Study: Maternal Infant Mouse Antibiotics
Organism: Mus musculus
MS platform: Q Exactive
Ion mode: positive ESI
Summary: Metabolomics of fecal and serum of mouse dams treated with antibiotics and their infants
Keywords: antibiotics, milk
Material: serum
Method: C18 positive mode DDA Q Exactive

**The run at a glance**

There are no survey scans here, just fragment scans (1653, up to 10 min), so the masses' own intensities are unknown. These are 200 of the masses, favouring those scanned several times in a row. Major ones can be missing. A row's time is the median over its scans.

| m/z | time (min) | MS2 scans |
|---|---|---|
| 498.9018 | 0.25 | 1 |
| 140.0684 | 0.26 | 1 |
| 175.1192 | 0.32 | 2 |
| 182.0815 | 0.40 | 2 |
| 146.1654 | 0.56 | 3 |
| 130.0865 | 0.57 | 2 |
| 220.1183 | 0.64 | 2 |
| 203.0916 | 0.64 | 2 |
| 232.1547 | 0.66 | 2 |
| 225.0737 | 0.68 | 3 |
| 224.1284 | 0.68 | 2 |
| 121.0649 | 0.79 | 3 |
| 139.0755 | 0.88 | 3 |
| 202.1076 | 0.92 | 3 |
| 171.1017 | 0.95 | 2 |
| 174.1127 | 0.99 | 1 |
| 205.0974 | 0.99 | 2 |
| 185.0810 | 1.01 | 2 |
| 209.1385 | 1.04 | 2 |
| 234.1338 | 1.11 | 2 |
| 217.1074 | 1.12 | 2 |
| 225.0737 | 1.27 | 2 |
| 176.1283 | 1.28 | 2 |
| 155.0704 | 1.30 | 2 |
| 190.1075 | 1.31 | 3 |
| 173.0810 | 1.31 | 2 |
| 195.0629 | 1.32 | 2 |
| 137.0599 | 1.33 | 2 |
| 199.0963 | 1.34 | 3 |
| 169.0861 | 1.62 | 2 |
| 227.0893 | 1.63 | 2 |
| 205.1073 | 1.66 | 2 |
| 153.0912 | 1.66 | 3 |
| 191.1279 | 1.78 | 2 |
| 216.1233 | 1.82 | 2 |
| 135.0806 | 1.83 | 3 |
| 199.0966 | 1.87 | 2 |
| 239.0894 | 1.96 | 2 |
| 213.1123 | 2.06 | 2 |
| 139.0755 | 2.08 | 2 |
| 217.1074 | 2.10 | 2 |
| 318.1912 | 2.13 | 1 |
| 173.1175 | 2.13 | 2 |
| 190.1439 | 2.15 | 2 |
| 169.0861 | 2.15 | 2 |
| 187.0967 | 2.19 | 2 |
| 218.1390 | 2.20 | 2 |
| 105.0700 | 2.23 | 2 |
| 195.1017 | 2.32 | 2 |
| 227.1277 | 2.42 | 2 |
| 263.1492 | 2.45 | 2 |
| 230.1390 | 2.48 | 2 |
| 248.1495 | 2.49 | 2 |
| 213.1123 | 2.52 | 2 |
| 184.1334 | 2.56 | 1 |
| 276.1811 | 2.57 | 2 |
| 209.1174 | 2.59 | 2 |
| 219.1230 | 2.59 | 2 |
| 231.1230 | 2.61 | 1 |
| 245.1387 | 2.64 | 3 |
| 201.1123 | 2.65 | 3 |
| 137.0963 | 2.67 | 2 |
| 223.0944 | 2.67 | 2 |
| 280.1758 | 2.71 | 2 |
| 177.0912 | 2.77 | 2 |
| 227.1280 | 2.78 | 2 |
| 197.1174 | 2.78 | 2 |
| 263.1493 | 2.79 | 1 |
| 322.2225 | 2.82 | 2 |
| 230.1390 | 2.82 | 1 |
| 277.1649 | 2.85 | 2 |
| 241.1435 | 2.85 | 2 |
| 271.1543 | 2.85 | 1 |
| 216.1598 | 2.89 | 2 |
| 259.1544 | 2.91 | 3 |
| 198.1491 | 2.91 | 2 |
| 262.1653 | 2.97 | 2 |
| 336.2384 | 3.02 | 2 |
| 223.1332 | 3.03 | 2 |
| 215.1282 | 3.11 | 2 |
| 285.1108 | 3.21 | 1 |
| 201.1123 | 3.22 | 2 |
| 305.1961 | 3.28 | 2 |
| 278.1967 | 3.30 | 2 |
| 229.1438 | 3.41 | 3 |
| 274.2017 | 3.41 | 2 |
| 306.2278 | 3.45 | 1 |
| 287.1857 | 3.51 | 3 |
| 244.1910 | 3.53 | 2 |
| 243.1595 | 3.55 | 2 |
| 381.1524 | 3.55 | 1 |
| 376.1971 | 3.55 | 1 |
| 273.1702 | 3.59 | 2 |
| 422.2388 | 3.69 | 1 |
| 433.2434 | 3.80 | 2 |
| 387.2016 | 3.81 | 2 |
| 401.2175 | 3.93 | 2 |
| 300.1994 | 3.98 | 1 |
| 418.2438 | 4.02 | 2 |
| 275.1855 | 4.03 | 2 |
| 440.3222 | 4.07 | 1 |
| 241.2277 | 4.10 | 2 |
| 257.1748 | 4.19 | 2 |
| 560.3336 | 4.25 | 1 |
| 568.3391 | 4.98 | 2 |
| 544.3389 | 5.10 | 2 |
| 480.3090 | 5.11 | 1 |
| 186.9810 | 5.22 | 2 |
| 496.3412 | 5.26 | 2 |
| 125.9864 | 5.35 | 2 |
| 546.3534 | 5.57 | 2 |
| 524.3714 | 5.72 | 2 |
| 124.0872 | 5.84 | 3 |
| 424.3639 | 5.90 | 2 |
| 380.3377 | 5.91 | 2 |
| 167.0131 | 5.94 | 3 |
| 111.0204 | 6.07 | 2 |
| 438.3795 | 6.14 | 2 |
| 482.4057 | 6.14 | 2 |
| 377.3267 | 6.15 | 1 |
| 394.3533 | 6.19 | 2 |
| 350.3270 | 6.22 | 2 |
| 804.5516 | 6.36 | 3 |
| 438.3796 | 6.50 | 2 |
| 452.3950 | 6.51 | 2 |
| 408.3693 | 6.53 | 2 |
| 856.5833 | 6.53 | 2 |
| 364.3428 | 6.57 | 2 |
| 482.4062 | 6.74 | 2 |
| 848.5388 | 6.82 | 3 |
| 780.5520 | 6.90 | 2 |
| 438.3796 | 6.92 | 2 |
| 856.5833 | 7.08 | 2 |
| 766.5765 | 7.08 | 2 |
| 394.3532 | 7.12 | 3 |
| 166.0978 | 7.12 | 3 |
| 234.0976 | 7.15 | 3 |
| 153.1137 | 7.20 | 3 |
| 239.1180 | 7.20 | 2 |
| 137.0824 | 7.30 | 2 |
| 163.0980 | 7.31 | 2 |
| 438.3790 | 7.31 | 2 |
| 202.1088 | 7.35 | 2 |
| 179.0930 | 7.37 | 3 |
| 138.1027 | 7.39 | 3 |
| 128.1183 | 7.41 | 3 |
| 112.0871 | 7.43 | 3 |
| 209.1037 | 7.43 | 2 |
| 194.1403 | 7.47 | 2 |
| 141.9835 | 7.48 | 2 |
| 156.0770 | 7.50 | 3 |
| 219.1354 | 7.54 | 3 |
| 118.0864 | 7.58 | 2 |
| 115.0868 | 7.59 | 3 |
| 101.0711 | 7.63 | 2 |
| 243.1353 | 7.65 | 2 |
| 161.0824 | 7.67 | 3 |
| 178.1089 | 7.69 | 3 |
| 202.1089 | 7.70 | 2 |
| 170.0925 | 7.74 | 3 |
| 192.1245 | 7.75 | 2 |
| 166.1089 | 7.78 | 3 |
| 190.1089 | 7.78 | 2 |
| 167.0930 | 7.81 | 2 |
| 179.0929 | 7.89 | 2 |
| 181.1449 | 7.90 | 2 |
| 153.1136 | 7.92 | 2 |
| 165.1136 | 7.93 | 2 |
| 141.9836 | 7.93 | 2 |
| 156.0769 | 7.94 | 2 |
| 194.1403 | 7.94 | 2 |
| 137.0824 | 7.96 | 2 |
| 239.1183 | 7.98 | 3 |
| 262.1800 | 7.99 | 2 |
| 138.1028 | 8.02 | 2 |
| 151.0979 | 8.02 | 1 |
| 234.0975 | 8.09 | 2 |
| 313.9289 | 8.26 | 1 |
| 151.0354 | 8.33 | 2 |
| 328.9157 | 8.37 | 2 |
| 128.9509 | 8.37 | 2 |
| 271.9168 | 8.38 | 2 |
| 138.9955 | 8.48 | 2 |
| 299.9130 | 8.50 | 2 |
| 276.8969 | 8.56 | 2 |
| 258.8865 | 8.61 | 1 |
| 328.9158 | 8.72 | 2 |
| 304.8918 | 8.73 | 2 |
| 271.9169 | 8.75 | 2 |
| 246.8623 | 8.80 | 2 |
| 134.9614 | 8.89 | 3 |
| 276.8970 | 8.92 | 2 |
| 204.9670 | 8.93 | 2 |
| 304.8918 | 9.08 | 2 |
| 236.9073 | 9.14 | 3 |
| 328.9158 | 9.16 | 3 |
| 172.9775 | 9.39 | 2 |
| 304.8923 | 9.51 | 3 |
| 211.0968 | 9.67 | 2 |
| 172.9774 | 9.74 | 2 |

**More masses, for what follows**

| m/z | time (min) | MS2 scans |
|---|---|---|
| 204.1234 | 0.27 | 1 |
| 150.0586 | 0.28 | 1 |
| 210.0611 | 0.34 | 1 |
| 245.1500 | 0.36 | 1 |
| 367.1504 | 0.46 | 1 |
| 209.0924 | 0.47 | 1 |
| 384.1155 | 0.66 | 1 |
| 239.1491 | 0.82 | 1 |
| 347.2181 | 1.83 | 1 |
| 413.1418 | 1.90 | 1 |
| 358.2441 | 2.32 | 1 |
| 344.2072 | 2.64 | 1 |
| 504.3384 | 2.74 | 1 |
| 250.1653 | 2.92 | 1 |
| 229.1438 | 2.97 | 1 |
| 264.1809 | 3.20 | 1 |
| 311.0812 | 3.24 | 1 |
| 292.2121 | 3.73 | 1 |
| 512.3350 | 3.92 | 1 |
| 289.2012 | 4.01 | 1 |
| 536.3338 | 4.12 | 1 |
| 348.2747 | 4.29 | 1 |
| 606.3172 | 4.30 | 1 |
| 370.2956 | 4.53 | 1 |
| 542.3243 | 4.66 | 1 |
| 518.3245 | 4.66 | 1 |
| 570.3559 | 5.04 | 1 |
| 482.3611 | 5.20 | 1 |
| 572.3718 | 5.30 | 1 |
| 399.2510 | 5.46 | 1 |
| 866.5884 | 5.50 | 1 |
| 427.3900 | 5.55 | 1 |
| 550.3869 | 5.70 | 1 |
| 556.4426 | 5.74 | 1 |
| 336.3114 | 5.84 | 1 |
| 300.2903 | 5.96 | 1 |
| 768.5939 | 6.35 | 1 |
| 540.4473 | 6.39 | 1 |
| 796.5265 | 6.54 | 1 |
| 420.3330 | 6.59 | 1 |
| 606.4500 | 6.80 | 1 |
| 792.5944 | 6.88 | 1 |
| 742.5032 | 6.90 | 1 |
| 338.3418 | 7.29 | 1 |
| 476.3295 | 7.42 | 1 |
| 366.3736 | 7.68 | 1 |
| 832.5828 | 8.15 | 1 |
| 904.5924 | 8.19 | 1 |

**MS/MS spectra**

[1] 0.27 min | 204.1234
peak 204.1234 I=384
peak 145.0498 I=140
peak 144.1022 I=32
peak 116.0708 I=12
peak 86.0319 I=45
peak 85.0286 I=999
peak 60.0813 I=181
Level 2: Acetylcarnitine | C9H18NO4 | [M]+ | CC(=O)OC(CC(=O)O)C[N+](C)(C)C.
Assigned peaks: 204.1234 C9H18NO4+ (precursor); 145.0498 C6H9O4+ loss of C3H9N; 144.1022 C7H14NO2+ loss of C2H4O2; 85.0286 C4H5O2+ acylcarnitine marker; 60.0813 C3H10N+ protonated trimethylamine

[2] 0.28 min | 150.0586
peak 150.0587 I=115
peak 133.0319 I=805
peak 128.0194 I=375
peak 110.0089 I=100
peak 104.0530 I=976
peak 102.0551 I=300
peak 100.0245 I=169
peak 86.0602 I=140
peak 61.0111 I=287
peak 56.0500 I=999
Level 3: C5H11NO2S | [M+H]+ | Methionine or isomer | CSCCC(N)C(=O)O.
Assigned peaks: 150.0587 C5H12NO2S+ (precursor); 133.0319 C5H9O2S+ loss of NH3; 104.0530 C4H10NS+ loss of CH2O2; 102.0551 C4H8NO2+ loss of CH4S; 61.0111 C2H5S+ loss of C3H7NO2; 56.0500 C3H6N+ loss of C2H6O2S

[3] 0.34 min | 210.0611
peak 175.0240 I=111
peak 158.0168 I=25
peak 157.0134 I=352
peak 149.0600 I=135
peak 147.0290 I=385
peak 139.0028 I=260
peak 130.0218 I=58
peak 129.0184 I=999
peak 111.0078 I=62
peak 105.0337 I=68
C6H8O7, seen as [M+NH4]+. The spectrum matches Citric acid, O=C(O)CC(O)(CC(=O)O)C(=O)O (MSI level 2).
Assigned peaks: 175.0240 C6H7O6+ loss of H2O + NH3; 157.0134 C6H5O5+ loss of 2 H2O + NH3; 147.0290 C5H7O5+ loss of CH5NO2; 129.0184 C5H5O4+; 111.0078 C5H3O3+

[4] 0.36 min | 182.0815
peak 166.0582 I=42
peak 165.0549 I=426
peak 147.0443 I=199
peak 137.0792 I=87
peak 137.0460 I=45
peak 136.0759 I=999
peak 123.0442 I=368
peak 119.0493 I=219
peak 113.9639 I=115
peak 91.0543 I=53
Neutral formula C9H11NO3 ([M+H]+); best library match Tyrosine, SMILES NC(Cc1ccc(O)cc1)C(=O)O.
Assigned peaks: 165.0549 C9H9O3+ loss of NH3; 147.0443 C9H7O2+ loss of H2O + NH3; 136.0759 C8H10NO+ loss of CH2O2; 123.0442 C7H7O2+ loss of C2H5NO; 119.0493 C8H7O+ loss of CH5NO2; 91.0543 C7H7+ loss of C2H5NO3

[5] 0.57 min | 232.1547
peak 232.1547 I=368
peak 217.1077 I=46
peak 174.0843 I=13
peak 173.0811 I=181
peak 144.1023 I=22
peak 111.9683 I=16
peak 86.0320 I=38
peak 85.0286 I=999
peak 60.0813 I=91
CAR 4:0, C11H21NO4, [M+H]+ (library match).
Assigned peaks: 232.1547 C11H22NO4+ (precursor); 173.0811 C8H13O4+ loss of C3H9N; 144.1023 C7H14NO2+ loss of C4H8O2; 85.0286 C4H5O2+; 60.0813 C3H10N+

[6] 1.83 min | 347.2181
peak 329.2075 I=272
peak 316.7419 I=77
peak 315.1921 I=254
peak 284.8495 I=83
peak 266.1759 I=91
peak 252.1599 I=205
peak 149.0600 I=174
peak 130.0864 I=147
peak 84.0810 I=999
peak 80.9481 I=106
[M+H]+ of C16H30N2O6; best candidate, uncertain: CC(C)(C)OC(=O)NCCCCC(NC(=O)OC(C)(C)C)C(=O)O. (p = 0.56).
Chance of each structure for C16H30N2O6 [M+H]+: 0.56 CC(C)(C)OC(=O)NCCCCC(NC(=O)OC(C)(C)C)C(=O)O; 0.44 not listed
Assigned peaks: 329.2075 C16H29N2O5+ loss of H2O; 315.1921 C15H27N2O5+ loss of CH4O; 266.1759 C15H24NO3+; 252.1599 C14H22NO3+; 149.0600 C9H9O2+; 130.0864 C6H12NO2+; 84.0810 C5H10N+

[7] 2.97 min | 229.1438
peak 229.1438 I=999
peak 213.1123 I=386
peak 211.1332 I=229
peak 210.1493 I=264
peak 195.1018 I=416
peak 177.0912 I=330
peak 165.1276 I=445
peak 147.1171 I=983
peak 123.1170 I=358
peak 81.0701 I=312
Likely the lipid FA 12:2;O2 (C12H20O4, [M+H]+). (p = 0.73).
Assigned peaks: 229.1438 C12H21O4+ (precursor); 213.1123 C11H17O4+ loss of CH4; 211.1332 C12H19O3+ loss of H2O; 195.1018 C11H15O3+; 177.0912 C11H13O2+; 165.1276 C11H17O+ loss of CH2O2 + H2O; 147.1171 C11H15+; 123.1170 C9H15+; 81.0701 C6H9+

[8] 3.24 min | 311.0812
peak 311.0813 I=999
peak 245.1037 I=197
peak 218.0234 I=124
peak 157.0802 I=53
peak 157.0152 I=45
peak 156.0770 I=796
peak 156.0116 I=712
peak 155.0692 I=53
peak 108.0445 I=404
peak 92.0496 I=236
Neutral formula C12H14N4O4S ([M+H]+); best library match Sulfadimethoxine, SMILES COc1cc(NS(=O)(=O)c2ccc(N)cc2)nc(OC)n1. Alternative with the same formula: Sulfadoxine (COc1ncnc(NS(=O)(=O)c2ccc(N)cc2)c1OC).
Assigned peaks: 311.0813 C12H15N4O4S+ (precursor); 245.1037 C12H13N4O2+ loss of H2O2S; 218.0234 C6H8N3O4S+ loss of C6H7N; 156.0770 C6H10N3O2+; 156.0116 C6H6NO2S+; 108.0445 C6H6NO+; 92.0496 C6H6N+

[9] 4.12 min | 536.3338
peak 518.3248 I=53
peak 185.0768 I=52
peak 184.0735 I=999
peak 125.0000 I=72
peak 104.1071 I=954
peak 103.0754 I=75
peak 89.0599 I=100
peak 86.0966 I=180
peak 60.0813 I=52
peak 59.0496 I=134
A weak lead: LPC 18:2;O, C26H50NO8P, [M+H]+. (p = 0.93).
Assigned peaks: 518.3248 C26H49NO7P+ loss of H2O; 184.0735 C5H15NO4P+; 125.0000 C2H6O4P+; 104.1071 C5H14NO+; 103.0754 C5H11O2+; 89.0599 C4H9O2+; 86.0966 C5H12N+; 60.0813 C3H10N+; 59.0496 C3H7O+

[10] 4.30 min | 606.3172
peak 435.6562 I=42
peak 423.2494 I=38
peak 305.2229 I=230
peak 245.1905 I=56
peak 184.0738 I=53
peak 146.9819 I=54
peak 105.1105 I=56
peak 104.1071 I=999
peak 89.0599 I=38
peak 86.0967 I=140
A weak lead: LPC 22:6;O, C30H50NO8P, [M+Na]+. Another ion of the same compound would help confirm this. (p = 0.55).
Assigned peaks: 245.1905 C17H25O+; 146.9819 C2H5NaO4P+; 104.1071 C5H14NO+; 86.0967 C5H12N+

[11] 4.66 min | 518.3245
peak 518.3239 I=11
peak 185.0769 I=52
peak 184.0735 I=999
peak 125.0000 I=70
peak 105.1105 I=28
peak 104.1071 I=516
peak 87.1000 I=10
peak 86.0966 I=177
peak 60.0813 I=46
[M+H]+ of LPC 18:3, C26H48NO7P (rule-based lipid annotation).
Assigned peaks: 518.3239 C26H49NO7P+ (precursor); 184.0735 C5H15NO4P+; 125.0000 C2H6O4P+; 104.1071 C5H14NO+; 86.0966 C5H12N+; 60.0813 C3H10N+

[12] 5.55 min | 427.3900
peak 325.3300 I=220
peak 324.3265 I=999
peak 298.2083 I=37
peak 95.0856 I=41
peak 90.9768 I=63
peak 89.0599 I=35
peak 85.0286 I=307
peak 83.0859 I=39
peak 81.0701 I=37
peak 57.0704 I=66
Tentatively carboxymethyl-dimethyl-[3-(octadecanoylamino)propyl]azanium, CCCCCCCCCCCCCCCCCC(=O)NCCC[N+](C)(C)CC(=O)[O-] or a related isomer (C25H50N2O3, [M+H]+). (p = 0.52). Class: Carboxylic acids and derivatives.
Assigned peaks: 324.3265 C21H42NO+; 95.0856 C7H11+; 85.0286 C4H5O2+; 57.0704 C4H9+

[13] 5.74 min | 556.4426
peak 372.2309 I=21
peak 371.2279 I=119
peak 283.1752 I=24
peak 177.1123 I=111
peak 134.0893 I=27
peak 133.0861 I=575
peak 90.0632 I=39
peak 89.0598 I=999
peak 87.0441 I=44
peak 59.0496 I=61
Likely Octaethylene glycol monododecyl ether, CCCCCCCCCCCCOCCOCCOCCOCCOCCOCCOCCOCCO or a close isomer (C28H58O9, [M+NH4]+). (p = 0.73).
Assigned peaks: 371.2279 C16H35O9+; 177.1123 C8H17O4+; 133.0861 C6H13O3+; 89.0598 C4H9O2+; 87.0441 C4H7O2+; 59.0496 C3H7O+

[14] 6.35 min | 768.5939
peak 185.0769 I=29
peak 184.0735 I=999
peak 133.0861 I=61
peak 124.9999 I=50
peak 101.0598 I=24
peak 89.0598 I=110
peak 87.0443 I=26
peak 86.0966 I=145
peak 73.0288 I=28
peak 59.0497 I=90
Level 3: PC O-36:4 | C44H82NO7P | [M+H]+.
Assigned peaks: 184.0735 C5H15NO4P+; 124.9999 C2H6O4P+; 86.0966 C5H12N+; 59.0497 C3H7O+

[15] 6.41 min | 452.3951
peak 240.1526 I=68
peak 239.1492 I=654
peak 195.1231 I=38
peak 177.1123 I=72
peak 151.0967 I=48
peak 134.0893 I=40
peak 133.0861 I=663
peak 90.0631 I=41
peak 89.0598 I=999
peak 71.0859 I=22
Likely CCCCCCCCCCCCCCOCCOCCOCCOCCOCCO or a close isomer (C24H50O6, [M+NH4]+). (p = 0.75). Class: Organooxygen compounds.
Assigned peaks: 239.1492 C10H23O6+; 151.0967 C6H15O4+

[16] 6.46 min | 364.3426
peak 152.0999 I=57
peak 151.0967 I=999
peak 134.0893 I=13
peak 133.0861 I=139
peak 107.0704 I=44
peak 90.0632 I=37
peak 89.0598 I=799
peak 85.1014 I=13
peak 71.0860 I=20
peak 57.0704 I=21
Tentatively 2-[2-(2-tetradecoxyethoxy)ethoxy]ethanol, CCCCCCCCCCCCCCOCCOCCOCCO or a related isomer (C20H42O4, [M+NH4]+). (p = 0.59).
Assigned peaks: 151.0967 C6H15O4+; 107.0704 C4H11O3+

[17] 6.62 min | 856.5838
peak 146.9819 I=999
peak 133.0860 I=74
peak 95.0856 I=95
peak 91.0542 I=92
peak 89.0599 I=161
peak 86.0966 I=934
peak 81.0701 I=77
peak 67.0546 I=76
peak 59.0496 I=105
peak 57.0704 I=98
Likely the lipid PC 40:6 (C48H84NO8P, [M+Na]+). (p = 0.89).
Assigned peaks: 146.9819 C2H5NaO4P+; 95.0856 C7H11+; 91.0542 C7H7+; 86.0966 C5H12N+; 81.0701 C6H9+; 67.0546 C5H7+; 59.0496 C3H7O+; 57.0704 C4H9+

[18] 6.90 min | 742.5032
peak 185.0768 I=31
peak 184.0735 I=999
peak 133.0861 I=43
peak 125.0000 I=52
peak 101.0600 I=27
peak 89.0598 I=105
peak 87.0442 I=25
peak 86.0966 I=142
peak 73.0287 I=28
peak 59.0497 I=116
A weak lead: PC 32:4;O, C40H72NO9P, [M+H]+. (p = 0.68).
Assigned peaks: 184.0735 C5H15NO4P+; 125.0000 C2H6O4P+; 86.0966 C5H12N+; 59.0497 C3H7O+

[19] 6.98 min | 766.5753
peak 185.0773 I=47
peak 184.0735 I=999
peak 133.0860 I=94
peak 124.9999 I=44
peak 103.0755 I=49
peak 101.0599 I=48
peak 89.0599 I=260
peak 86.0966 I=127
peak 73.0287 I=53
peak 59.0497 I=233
[M+H]+ of PC O-36:5, C44H80NO7P (rule-based lipid annotation).
Assigned peaks: 184.0735 C5H15NO4P+; 124.9999 C2H6O4P+; 103.0755 C5H11O2+; 101.0599 C5H9O2+; 86.0966 C5H12N+; 73.0287 C3H5O2+; 59.0497 C3H7O+

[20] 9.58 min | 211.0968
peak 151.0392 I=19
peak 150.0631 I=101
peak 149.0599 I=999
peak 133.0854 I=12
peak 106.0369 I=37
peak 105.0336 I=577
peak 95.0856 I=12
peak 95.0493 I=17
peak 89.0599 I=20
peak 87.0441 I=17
Tentatively 2-(2-Hydroxyethoxy)ethyl benzoate, O=C(OCCOCCO)c1ccccc1 or a related isomer (C11H14O4, [M+H]+). (p = 0.52).
Chance of each structure for C11H14O4 [M+H]+: 0.44 2-(2-Hydroxyethoxy)ethyl benzoate, O=C(OCCOCCO)c1ccccc1; 0.56 not listed
Assigned peaks: 149.0599 C9H9O2+ loss of C2H6O2; 105.0336 C7H5O+

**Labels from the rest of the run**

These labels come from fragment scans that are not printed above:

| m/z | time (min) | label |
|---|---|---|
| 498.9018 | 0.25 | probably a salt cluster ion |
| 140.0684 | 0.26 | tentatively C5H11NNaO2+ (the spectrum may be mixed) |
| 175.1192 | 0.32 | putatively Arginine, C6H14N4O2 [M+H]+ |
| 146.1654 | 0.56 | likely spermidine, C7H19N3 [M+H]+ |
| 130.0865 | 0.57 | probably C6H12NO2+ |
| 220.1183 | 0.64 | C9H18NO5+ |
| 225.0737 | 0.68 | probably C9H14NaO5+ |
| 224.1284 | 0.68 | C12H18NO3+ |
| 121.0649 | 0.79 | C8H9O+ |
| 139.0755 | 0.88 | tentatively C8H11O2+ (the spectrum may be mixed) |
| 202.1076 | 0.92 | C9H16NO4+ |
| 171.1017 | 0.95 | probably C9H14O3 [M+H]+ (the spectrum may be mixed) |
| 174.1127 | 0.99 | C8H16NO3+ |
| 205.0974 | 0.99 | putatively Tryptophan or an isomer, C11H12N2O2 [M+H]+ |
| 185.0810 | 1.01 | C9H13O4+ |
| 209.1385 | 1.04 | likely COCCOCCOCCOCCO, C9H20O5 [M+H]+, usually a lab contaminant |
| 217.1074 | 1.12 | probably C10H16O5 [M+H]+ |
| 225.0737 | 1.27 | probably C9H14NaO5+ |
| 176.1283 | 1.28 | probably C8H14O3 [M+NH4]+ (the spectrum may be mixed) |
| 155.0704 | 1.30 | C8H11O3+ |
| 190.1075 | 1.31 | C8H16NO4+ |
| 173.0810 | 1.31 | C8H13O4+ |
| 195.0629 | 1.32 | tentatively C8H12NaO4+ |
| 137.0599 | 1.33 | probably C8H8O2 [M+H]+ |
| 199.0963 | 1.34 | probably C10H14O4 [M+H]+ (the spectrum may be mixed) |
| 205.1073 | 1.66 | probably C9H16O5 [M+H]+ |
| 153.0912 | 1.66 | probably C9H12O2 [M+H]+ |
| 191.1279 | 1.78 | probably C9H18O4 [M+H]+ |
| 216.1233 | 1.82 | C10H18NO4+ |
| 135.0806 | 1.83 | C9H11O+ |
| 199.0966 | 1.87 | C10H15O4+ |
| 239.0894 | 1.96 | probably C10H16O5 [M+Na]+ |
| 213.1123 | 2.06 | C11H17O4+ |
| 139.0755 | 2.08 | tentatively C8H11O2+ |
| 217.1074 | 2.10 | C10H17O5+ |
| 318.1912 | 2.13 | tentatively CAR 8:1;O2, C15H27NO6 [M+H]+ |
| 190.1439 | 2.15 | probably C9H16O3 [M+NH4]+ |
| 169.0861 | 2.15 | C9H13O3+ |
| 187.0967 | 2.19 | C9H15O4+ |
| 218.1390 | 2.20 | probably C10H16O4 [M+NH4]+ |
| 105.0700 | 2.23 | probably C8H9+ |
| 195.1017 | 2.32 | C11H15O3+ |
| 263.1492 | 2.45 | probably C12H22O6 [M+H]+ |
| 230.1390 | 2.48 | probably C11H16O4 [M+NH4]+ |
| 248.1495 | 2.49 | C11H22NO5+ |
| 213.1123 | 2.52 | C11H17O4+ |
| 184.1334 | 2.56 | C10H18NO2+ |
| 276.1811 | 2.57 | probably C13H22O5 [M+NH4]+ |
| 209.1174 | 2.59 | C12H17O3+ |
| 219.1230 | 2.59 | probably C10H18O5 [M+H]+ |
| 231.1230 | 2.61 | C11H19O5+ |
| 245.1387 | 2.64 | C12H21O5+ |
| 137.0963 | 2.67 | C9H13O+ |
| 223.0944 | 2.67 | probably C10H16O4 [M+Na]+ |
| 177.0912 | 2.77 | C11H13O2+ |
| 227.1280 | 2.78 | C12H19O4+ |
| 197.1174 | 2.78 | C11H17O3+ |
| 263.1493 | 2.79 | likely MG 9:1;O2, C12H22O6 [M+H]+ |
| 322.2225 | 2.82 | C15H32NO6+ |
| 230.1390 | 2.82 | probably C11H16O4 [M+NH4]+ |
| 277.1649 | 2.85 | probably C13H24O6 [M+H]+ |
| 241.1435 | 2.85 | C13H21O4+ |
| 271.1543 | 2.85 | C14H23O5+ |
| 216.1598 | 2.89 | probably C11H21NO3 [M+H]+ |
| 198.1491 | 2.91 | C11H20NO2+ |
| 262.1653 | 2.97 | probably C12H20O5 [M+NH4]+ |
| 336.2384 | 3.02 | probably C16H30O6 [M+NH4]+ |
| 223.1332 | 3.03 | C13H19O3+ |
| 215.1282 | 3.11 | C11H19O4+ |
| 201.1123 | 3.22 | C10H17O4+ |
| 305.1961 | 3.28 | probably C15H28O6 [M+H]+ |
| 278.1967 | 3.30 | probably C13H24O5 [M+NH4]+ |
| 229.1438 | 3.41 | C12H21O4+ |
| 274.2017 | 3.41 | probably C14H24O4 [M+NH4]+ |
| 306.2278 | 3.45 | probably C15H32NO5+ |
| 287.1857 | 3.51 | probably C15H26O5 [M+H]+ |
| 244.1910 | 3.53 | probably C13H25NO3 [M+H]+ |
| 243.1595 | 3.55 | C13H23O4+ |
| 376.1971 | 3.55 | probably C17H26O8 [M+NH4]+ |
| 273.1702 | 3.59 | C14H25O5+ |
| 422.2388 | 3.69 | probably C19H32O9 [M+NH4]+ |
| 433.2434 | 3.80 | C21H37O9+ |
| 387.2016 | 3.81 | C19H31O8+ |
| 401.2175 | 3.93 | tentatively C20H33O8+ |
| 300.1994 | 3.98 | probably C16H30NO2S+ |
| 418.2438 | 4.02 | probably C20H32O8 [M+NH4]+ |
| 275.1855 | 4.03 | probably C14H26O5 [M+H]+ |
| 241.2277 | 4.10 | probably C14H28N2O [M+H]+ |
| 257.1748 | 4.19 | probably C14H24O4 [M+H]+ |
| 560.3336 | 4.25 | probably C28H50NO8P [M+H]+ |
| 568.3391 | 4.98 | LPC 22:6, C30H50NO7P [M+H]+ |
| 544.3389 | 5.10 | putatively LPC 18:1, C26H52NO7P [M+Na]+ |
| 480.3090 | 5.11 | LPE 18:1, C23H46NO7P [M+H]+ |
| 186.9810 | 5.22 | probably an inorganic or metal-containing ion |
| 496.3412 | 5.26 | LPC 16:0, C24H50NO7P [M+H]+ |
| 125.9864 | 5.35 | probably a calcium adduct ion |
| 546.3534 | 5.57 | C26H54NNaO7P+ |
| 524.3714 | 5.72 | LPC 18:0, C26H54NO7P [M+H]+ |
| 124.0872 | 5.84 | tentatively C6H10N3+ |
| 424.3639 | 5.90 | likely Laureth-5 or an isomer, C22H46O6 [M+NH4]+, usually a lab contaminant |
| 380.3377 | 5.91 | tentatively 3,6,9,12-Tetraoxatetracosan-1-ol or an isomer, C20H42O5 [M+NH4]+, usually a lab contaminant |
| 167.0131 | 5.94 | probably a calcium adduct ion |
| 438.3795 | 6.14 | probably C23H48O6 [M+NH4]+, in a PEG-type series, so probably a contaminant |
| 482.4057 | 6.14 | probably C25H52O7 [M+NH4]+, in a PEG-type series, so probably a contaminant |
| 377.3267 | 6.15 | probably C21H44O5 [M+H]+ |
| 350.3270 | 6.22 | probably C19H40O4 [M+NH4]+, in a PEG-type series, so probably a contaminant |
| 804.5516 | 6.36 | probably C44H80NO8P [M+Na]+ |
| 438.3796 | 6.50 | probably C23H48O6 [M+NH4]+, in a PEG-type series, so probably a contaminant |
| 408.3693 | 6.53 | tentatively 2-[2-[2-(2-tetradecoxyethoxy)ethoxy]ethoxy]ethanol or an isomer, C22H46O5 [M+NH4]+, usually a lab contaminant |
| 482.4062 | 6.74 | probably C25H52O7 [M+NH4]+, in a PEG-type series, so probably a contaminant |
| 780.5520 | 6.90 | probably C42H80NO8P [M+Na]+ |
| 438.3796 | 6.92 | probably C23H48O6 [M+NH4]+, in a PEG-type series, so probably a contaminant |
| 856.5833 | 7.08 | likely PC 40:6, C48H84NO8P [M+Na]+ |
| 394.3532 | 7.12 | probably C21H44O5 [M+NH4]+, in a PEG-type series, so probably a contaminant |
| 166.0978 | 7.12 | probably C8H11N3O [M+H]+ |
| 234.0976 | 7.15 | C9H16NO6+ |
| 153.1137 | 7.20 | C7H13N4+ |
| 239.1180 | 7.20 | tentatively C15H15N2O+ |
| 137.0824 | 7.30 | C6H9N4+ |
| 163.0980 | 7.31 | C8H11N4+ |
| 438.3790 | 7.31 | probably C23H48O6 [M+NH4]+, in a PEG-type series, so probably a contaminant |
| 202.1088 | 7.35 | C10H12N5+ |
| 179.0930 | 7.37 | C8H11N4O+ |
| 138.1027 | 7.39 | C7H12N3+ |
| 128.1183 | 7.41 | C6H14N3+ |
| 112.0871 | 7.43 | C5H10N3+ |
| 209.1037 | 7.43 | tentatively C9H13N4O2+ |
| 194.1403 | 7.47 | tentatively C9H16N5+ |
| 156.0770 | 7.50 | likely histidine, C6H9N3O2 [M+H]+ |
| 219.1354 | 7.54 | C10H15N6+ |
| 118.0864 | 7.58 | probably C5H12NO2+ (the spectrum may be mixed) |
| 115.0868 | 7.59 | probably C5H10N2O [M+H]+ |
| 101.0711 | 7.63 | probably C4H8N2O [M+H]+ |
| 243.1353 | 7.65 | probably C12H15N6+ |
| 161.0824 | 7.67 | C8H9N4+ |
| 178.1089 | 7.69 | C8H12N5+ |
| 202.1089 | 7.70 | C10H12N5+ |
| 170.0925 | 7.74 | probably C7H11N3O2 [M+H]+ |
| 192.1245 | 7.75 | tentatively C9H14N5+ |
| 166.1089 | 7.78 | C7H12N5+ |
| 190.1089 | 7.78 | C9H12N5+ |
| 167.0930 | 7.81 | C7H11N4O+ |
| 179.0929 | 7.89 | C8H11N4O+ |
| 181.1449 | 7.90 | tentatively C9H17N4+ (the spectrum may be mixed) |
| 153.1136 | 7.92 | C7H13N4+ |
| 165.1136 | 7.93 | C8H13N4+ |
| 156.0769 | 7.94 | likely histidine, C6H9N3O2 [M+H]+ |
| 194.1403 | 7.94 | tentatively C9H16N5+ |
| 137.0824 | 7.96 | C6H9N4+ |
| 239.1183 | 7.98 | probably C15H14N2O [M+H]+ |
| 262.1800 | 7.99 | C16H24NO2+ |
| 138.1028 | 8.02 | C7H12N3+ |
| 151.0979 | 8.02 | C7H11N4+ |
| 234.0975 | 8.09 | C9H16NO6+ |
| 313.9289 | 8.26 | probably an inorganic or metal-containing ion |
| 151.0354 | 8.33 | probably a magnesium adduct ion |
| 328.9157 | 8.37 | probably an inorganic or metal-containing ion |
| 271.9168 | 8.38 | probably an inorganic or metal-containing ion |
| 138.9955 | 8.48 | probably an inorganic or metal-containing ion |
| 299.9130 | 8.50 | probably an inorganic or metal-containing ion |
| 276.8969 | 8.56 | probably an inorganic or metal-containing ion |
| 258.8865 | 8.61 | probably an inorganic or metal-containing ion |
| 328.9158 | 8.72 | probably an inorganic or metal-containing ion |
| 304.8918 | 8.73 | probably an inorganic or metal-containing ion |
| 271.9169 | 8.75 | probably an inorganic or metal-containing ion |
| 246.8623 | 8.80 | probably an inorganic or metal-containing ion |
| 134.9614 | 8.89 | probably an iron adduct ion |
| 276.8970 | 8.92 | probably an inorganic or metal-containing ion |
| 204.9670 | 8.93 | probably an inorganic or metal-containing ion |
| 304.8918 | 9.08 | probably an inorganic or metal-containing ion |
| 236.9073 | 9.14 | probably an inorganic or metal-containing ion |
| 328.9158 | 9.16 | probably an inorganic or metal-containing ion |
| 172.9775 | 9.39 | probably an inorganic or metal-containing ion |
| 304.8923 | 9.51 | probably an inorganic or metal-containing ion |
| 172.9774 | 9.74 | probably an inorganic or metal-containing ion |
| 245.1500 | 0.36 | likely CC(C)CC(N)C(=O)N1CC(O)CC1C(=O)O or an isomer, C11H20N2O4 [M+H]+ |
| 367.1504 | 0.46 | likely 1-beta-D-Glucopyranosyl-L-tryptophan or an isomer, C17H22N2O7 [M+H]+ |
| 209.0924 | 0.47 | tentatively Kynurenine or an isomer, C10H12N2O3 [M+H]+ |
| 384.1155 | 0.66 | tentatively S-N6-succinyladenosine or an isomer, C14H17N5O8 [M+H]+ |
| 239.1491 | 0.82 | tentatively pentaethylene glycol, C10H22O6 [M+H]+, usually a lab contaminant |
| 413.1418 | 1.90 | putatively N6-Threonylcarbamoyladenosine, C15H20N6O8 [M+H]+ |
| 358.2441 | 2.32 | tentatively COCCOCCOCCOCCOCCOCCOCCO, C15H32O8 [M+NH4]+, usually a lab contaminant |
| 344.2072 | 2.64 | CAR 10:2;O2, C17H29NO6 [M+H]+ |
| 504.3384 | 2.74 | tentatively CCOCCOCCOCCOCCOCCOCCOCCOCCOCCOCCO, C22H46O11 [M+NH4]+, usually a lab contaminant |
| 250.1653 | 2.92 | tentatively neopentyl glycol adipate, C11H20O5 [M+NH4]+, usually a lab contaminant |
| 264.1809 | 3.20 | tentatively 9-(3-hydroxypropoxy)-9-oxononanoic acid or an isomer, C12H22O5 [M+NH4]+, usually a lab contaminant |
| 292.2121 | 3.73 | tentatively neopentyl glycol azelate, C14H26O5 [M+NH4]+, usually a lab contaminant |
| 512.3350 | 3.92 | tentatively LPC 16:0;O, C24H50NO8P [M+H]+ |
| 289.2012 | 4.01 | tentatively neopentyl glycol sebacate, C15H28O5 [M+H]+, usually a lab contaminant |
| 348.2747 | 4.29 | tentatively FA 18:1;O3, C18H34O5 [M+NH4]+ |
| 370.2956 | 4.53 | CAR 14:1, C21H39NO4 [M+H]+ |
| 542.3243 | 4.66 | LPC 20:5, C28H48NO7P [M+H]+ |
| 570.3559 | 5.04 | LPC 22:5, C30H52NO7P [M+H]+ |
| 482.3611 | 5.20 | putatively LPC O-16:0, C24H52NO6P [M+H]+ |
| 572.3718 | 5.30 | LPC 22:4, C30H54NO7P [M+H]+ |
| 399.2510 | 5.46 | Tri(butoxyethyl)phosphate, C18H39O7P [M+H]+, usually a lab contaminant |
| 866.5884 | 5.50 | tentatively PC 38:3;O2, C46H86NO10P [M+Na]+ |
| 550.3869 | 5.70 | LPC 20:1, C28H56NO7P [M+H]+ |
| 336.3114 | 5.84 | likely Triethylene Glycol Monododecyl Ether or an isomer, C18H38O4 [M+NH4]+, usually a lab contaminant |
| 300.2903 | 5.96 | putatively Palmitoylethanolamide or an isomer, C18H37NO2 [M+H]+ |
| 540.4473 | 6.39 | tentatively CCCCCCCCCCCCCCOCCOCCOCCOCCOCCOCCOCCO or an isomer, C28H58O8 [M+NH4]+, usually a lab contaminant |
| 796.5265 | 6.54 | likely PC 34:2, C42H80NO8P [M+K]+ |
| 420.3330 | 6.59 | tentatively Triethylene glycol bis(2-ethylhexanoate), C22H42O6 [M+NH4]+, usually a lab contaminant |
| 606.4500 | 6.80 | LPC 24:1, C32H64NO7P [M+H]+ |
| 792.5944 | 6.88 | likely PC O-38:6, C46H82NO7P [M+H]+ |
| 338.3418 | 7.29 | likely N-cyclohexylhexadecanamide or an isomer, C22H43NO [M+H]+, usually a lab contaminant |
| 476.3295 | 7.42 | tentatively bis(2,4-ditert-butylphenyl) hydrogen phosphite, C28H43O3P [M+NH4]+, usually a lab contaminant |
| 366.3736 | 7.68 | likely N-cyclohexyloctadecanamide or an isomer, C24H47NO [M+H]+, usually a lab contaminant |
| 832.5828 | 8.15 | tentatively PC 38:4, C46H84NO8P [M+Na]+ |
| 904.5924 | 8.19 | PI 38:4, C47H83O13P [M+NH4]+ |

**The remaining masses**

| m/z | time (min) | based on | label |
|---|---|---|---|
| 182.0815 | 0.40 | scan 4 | putatively Tyrosine, C9H11NO3 [M+H]+ |
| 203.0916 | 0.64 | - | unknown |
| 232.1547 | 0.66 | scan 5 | putatively CAR 4:0, C11H21NO4 [M+H]+ |
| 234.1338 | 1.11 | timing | probably [M+NH4]+ of the molecule that gives 217.1074 (C10H16O5) |
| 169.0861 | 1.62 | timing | probably [M+H-2H2O]+ of the molecule that gives 205.1073 (C9H16O5) |
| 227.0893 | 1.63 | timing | probably [M+Na]+ of the molecule that gives 205.1073 (C9H16O5) |
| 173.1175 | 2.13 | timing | probably [M+H]+ of the molecule that gives 190.1439 (C9H16O3) |
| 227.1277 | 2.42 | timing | probably [M+H-2H2O]+ of the molecule that gives 263.1492 (C12H22O6) |
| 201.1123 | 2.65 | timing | probably [M+H]+ of the molecule that gives 223.0944 (C10H16O4) |
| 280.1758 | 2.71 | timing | probably [M+NH4]+ of the molecule that gives 263.1493 (likely MG 9:1;O2) |
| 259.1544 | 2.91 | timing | probably [M+H-H2O]+ of the molecule that gives 277.1649 (C13H24O6) |
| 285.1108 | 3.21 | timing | probably [M+K]+ of the molecule that gives 264.1809 (tentatively 9-(3-hydroxypropoxy)-9-oxononanoic acid or an isomer), usually a lab contaminant |
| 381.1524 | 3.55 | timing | probably [M+Na]+ of the molecule that gives 376.1971 (C17H26O8) |
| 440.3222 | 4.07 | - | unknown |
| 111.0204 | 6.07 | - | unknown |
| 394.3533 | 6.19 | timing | probably [M+NH4]+ of the molecule that gives 377.3267 (C21H44O5) |
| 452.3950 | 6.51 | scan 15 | likely CCCCCCCCCCCCCCOCCOCCOCCOCCOCCO or an isomer, C24H50O6 [M+NH4]+, usually a lab contaminant |
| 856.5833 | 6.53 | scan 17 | likely PC 40:6, C48H84NO8P [M+Na]+ |
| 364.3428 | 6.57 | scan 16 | tentatively 2-[2-(2-tetradecoxyethoxy)ethoxy]ethanol or an isomer, C20H42O4 [M+NH4]+, usually a lab contaminant |
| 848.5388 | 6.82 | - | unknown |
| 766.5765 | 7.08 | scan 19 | PC O-36:5, C44H80NO7P [M+H]+ |
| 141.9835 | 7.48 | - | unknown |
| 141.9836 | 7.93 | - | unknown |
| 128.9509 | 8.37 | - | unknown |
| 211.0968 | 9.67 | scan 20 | tentatively 2-(2-Hydroxyethoxy)ethyl benzoate or an isomer, C11H14O4 [M+H]+, usually a lab contaminant |
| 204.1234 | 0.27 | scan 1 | putatively Acetylcarnitine, C9H18NO4 [M]+ |
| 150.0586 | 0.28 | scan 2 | tentatively Methionine or an isomer, C5H11NO2S [M+H]+ |
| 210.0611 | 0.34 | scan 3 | putatively Citric acid, C6H8O7 [M+NH4]+ |
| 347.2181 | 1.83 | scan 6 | tentatively CC(C)(C)OC(=O)NCCCCC(NC(=O)OC(C)(C)C)C(=O)O, C16H30N2O6 [M+H]+ |
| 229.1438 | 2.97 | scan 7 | likely FA 12:2;O2, C12H20O4 [M+H]+ |
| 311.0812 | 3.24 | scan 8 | putatively Sulfadimethoxine or an isomer, C12H14N4O4S [M+H]+, often an added standard |
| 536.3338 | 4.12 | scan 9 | tentatively LPC 18:2;O, C26H50NO8P [M+H]+ |
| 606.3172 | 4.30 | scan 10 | tentatively LPC 22:6;O, C30H50NO8P [M+Na]+ |
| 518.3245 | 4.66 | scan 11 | LPC 18:3, C26H48NO7P [M+H]+ |
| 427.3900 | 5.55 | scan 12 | tentatively carboxymethyl-dimethyl-[3-(octadecanoylamino)propyl]azanium or an isomer, C25H50N2O3 [M+H]+, usually a lab contaminant |
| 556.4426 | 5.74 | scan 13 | likely Octaethylene glycol monododecyl ether or an isomer, C28H58O9 [M+NH4]+, usually a lab contaminant |
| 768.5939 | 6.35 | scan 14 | PC O-36:4, C44H82NO7P [M+H]+ |
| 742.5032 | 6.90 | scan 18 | tentatively PC 32:4;O, C40H72NO9P [M+H]+ |

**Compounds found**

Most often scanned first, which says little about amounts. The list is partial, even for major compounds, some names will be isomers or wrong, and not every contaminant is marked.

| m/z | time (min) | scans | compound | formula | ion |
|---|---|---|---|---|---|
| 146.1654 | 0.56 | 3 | likely spermidine | C7H19N3 | [M+H]+ |
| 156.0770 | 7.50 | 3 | likely histidine | C6H9N3O2 | [M+H]+ |
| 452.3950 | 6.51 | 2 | likely CCCCCCCCCCCCCCOCCOCCOCCOCCOCCO or an isomer, usually a lab contaminant | C24H50O6 | [M+NH4]+ |
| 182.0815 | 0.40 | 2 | putatively Tyrosine | C9H11NO3 | [M+H]+ |
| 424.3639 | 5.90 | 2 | likely Laureth-5 or an isomer, usually a lab contaminant | C22H46O6 | [M+NH4]+ |
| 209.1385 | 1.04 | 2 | likely COCCOCCOCCOCCO, usually a lab contaminant | C9H20O5 | [M+H]+ |
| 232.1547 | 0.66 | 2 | putatively CAR 4:0 | C11H21NO4 | [M+H]+ |
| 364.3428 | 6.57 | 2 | tentatively 2-[2-(2-tetradecoxyethoxy)ethoxy]ethanol or an isomer, usually a lab contaminant | C20H42O4 | [M+NH4]+ |
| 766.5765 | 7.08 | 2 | PC O-36:5 | C44H80NO7P | [M+H]+ |
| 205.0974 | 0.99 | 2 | putatively Tryptophan or an isomer | C11H12N2O2 | [M+H]+ |
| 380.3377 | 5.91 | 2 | tentatively 3,6,9,12-Tetraoxatetracosan-1-ol or an isomer, usually a lab contaminant | C20H42O5 | [M+NH4]+ |
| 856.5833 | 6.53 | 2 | likely PC 40:6 | C48H84NO8P | [M+Na]+ |
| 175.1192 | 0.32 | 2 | putatively Arginine | C6H14N4O2 | [M+H]+ |
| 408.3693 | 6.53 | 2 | tentatively 2-[2-[2-(2-tetradecoxyethoxy)ethoxy]ethoxy]ethanol or an isomer, usually a lab contaminant | C22H46O5 | [M+NH4]+ |
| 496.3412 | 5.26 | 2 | LPC 16:0 | C24H50NO7P | [M+H]+ |
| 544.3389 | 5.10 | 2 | putatively LPC 18:1 | C26H52NO7P | [M+Na]+ |
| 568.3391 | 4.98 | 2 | LPC 22:6 | C30H50NO7P | [M+H]+ |
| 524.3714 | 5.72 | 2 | LPC 18:0 | C26H54NO7P | [M+H]+ |
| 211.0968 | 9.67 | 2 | tentatively 2-(2-Hydroxyethoxy)ethyl benzoate or an isomer, usually a lab contaminant | C11H14O4 | [M+H]+ |
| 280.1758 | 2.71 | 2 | likely MG 9:1;O2 | C12H22O6 | probably [M+NH4]+ |
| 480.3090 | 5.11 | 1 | LPE 18:1 | C23H46NO7P | [M+H]+ |
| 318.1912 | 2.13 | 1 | tentatively CAR 8:1;O2 | C15H27NO6 | [M+H]+ |
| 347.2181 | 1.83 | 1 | tentatively CC(C)(C)OC(=O)NCCCCC(NC(=O)OC(C)(C)C)C(=O)O | C16H30N2O6 | [M+H]+ |
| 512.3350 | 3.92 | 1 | tentatively LPC 16:0;O | C24H50NO8P | [M+H]+ |
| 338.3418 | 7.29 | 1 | likely N-cyclohexylhexadecanamide or an isomer, usually a lab contaminant | C22H43NO | [M+H]+ |
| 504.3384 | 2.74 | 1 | tentatively CCOCCOCCOCCOCCOCCOCCOCCOCCOCCOCCO, usually a lab contaminant | C22H46O11 | [M+NH4]+ |
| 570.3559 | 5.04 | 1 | LPC 22:5 | C30H52NO7P | [M+H]+ |
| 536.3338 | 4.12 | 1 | tentatively LPC 18:2;O | C26H50NO8P | [M+H]+ |
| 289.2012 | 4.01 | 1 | tentatively neopentyl glycol sebacate, usually a lab contaminant | C15H28O5 | [M+H]+ |
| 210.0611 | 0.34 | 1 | putatively Citric acid | C6H8O7 | [M+NH4]+ |
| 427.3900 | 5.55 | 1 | tentatively carboxymethyl-dimethyl-[3-(octadecanoylamino)propyl]azanium or an isomer, usually a lab contaminant | C25H50N2O3 | [M+H]+ |
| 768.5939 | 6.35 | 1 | PC O-36:4 | C44H82NO7P | [M+H]+ |
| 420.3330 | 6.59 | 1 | tentatively Triethylene glycol bis(2-ethylhexanoate), usually a lab contaminant | C22H42O6 | [M+NH4]+ |
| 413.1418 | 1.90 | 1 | putatively N6-Threonylcarbamoyladenosine | C15H20N6O8 | [M+H]+ |
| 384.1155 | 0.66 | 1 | tentatively S-N6-succinyladenosine or an isomer | C14H17N5O8 | [M+H]+ |
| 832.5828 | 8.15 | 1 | tentatively PC 38:4 | C46H84NO8P | [M+Na]+ |
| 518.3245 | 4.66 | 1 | LPC 18:3 | C26H48NO7P | [M+H]+ |
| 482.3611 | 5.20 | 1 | putatively LPC O-16:0 | C24H52NO6P | [M+H]+ |
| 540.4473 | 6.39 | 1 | tentatively CCCCCCCCCCCCCCOCCOCCOCCOCCOCCOCCOCCO or an isomer, usually a lab contaminant | C28H58O8 | [M+NH4]+ |
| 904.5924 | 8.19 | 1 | PI 38:4 | C47H83O13P | [M+NH4]+ |
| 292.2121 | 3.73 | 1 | tentatively neopentyl glycol azelate, usually a lab contaminant | C14H26O5 | [M+NH4]+ |
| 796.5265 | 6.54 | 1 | likely PC 34:2 | C42H80NO8P | [M+K]+ |
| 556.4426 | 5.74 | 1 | likely Octaethylene glycol monododecyl ether or an isomer, usually a lab contaminant | C28H58O9 | [M+NH4]+ |
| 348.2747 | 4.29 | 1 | tentatively FA 18:1;O3 | C18H34O5 | [M+NH4]+ |
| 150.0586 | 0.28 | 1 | tentatively Methionine or an isomer | C5H11NO2S | [M+H]+ |
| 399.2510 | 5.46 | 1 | Tri(butoxyethyl)phosphate, usually a lab contaminant | C18H39O7P | [M+H]+ |
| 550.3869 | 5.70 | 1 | LPC 20:1 | C28H56NO7P | [M+H]+ |
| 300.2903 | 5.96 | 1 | putatively Palmitoylethanolamide or an isomer | C18H37NO2 | [M+H]+ |
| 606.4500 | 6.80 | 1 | LPC 24:1 | C32H64NO7P | [M+H]+ |
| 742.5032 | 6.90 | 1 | tentatively PC 32:4;O | C40H72NO9P | [M+H]+ |
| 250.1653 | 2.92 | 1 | tentatively neopentyl glycol adipate, usually a lab contaminant | C11H20O5 | [M+NH4]+ |
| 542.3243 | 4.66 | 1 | LPC 20:5 | C28H48NO7P | [M+H]+ |
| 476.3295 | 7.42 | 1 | tentatively bis(2,4-ditert-butylphenyl) hydrogen phosphite, usually a lab contaminant | C28H43O3P | [M+NH4]+ |
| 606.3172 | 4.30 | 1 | tentatively LPC 22:6;O | C30H50NO8P | [M+Na]+ |
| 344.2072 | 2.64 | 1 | CAR 10:2;O2 | C17H29NO6 | [M+H]+ |
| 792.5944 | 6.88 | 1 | likely PC O-38:6 | C46H82NO7P | [M+H]+ |
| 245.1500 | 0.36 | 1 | likely CC(C)CC(N)C(=O)N1CC(O)CC1C(=O)O or an isomer | C11H20N2O4 | [M+H]+ |
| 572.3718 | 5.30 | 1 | LPC 22:4 | C30H54NO7P | [M+H]+ |
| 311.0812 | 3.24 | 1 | putatively Sulfadimethoxine or an isomer, often an added standard | C12H14N4O4S | [M+H]+ |
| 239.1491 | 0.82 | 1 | tentatively pentaethylene glycol, usually a lab contaminant | C10H22O6 | [M+H]+ |
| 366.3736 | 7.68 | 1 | likely N-cyclohexyloctadecanamide or an isomer, usually a lab contaminant | C24H47NO | [M+H]+ |
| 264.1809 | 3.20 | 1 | tentatively 9-(3-hydroxypropoxy)-9-oxononanoic acid or an isomer, usually a lab contaminant | C12H22O5 | [M+NH4]+ |
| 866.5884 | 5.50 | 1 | tentatively PC 38:3;O2 | C46H86NO10P | [M+Na]+ |
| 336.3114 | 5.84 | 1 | likely Triethylene Glycol Monododecyl Ether or an isomer, usually a lab contaminant | C18H38O4 | [M+NH4]+ |
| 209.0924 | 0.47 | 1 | tentatively Kynurenine or an isomer | C10H12N2O3 | [M+H]+ |
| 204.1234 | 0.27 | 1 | putatively Acetylcarnitine | C9H18NO4 | [M]+ |
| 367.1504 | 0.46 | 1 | likely 1-beta-D-Glucopyranosyl-L-tryptophan or an isomer | C17H22N2O7 | [M+H]+ |
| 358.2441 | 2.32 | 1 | tentatively COCCOCCOCCOCCOCCOCCOCCO, usually a lab contaminant | C15H32O8 | [M+NH4]+ |
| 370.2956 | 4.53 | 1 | CAR 14:1 | C21H39NO4 | [M+H]+ |
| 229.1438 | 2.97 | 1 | likely FA 12:2;O2 | C12H20O4 | [M+H]+ |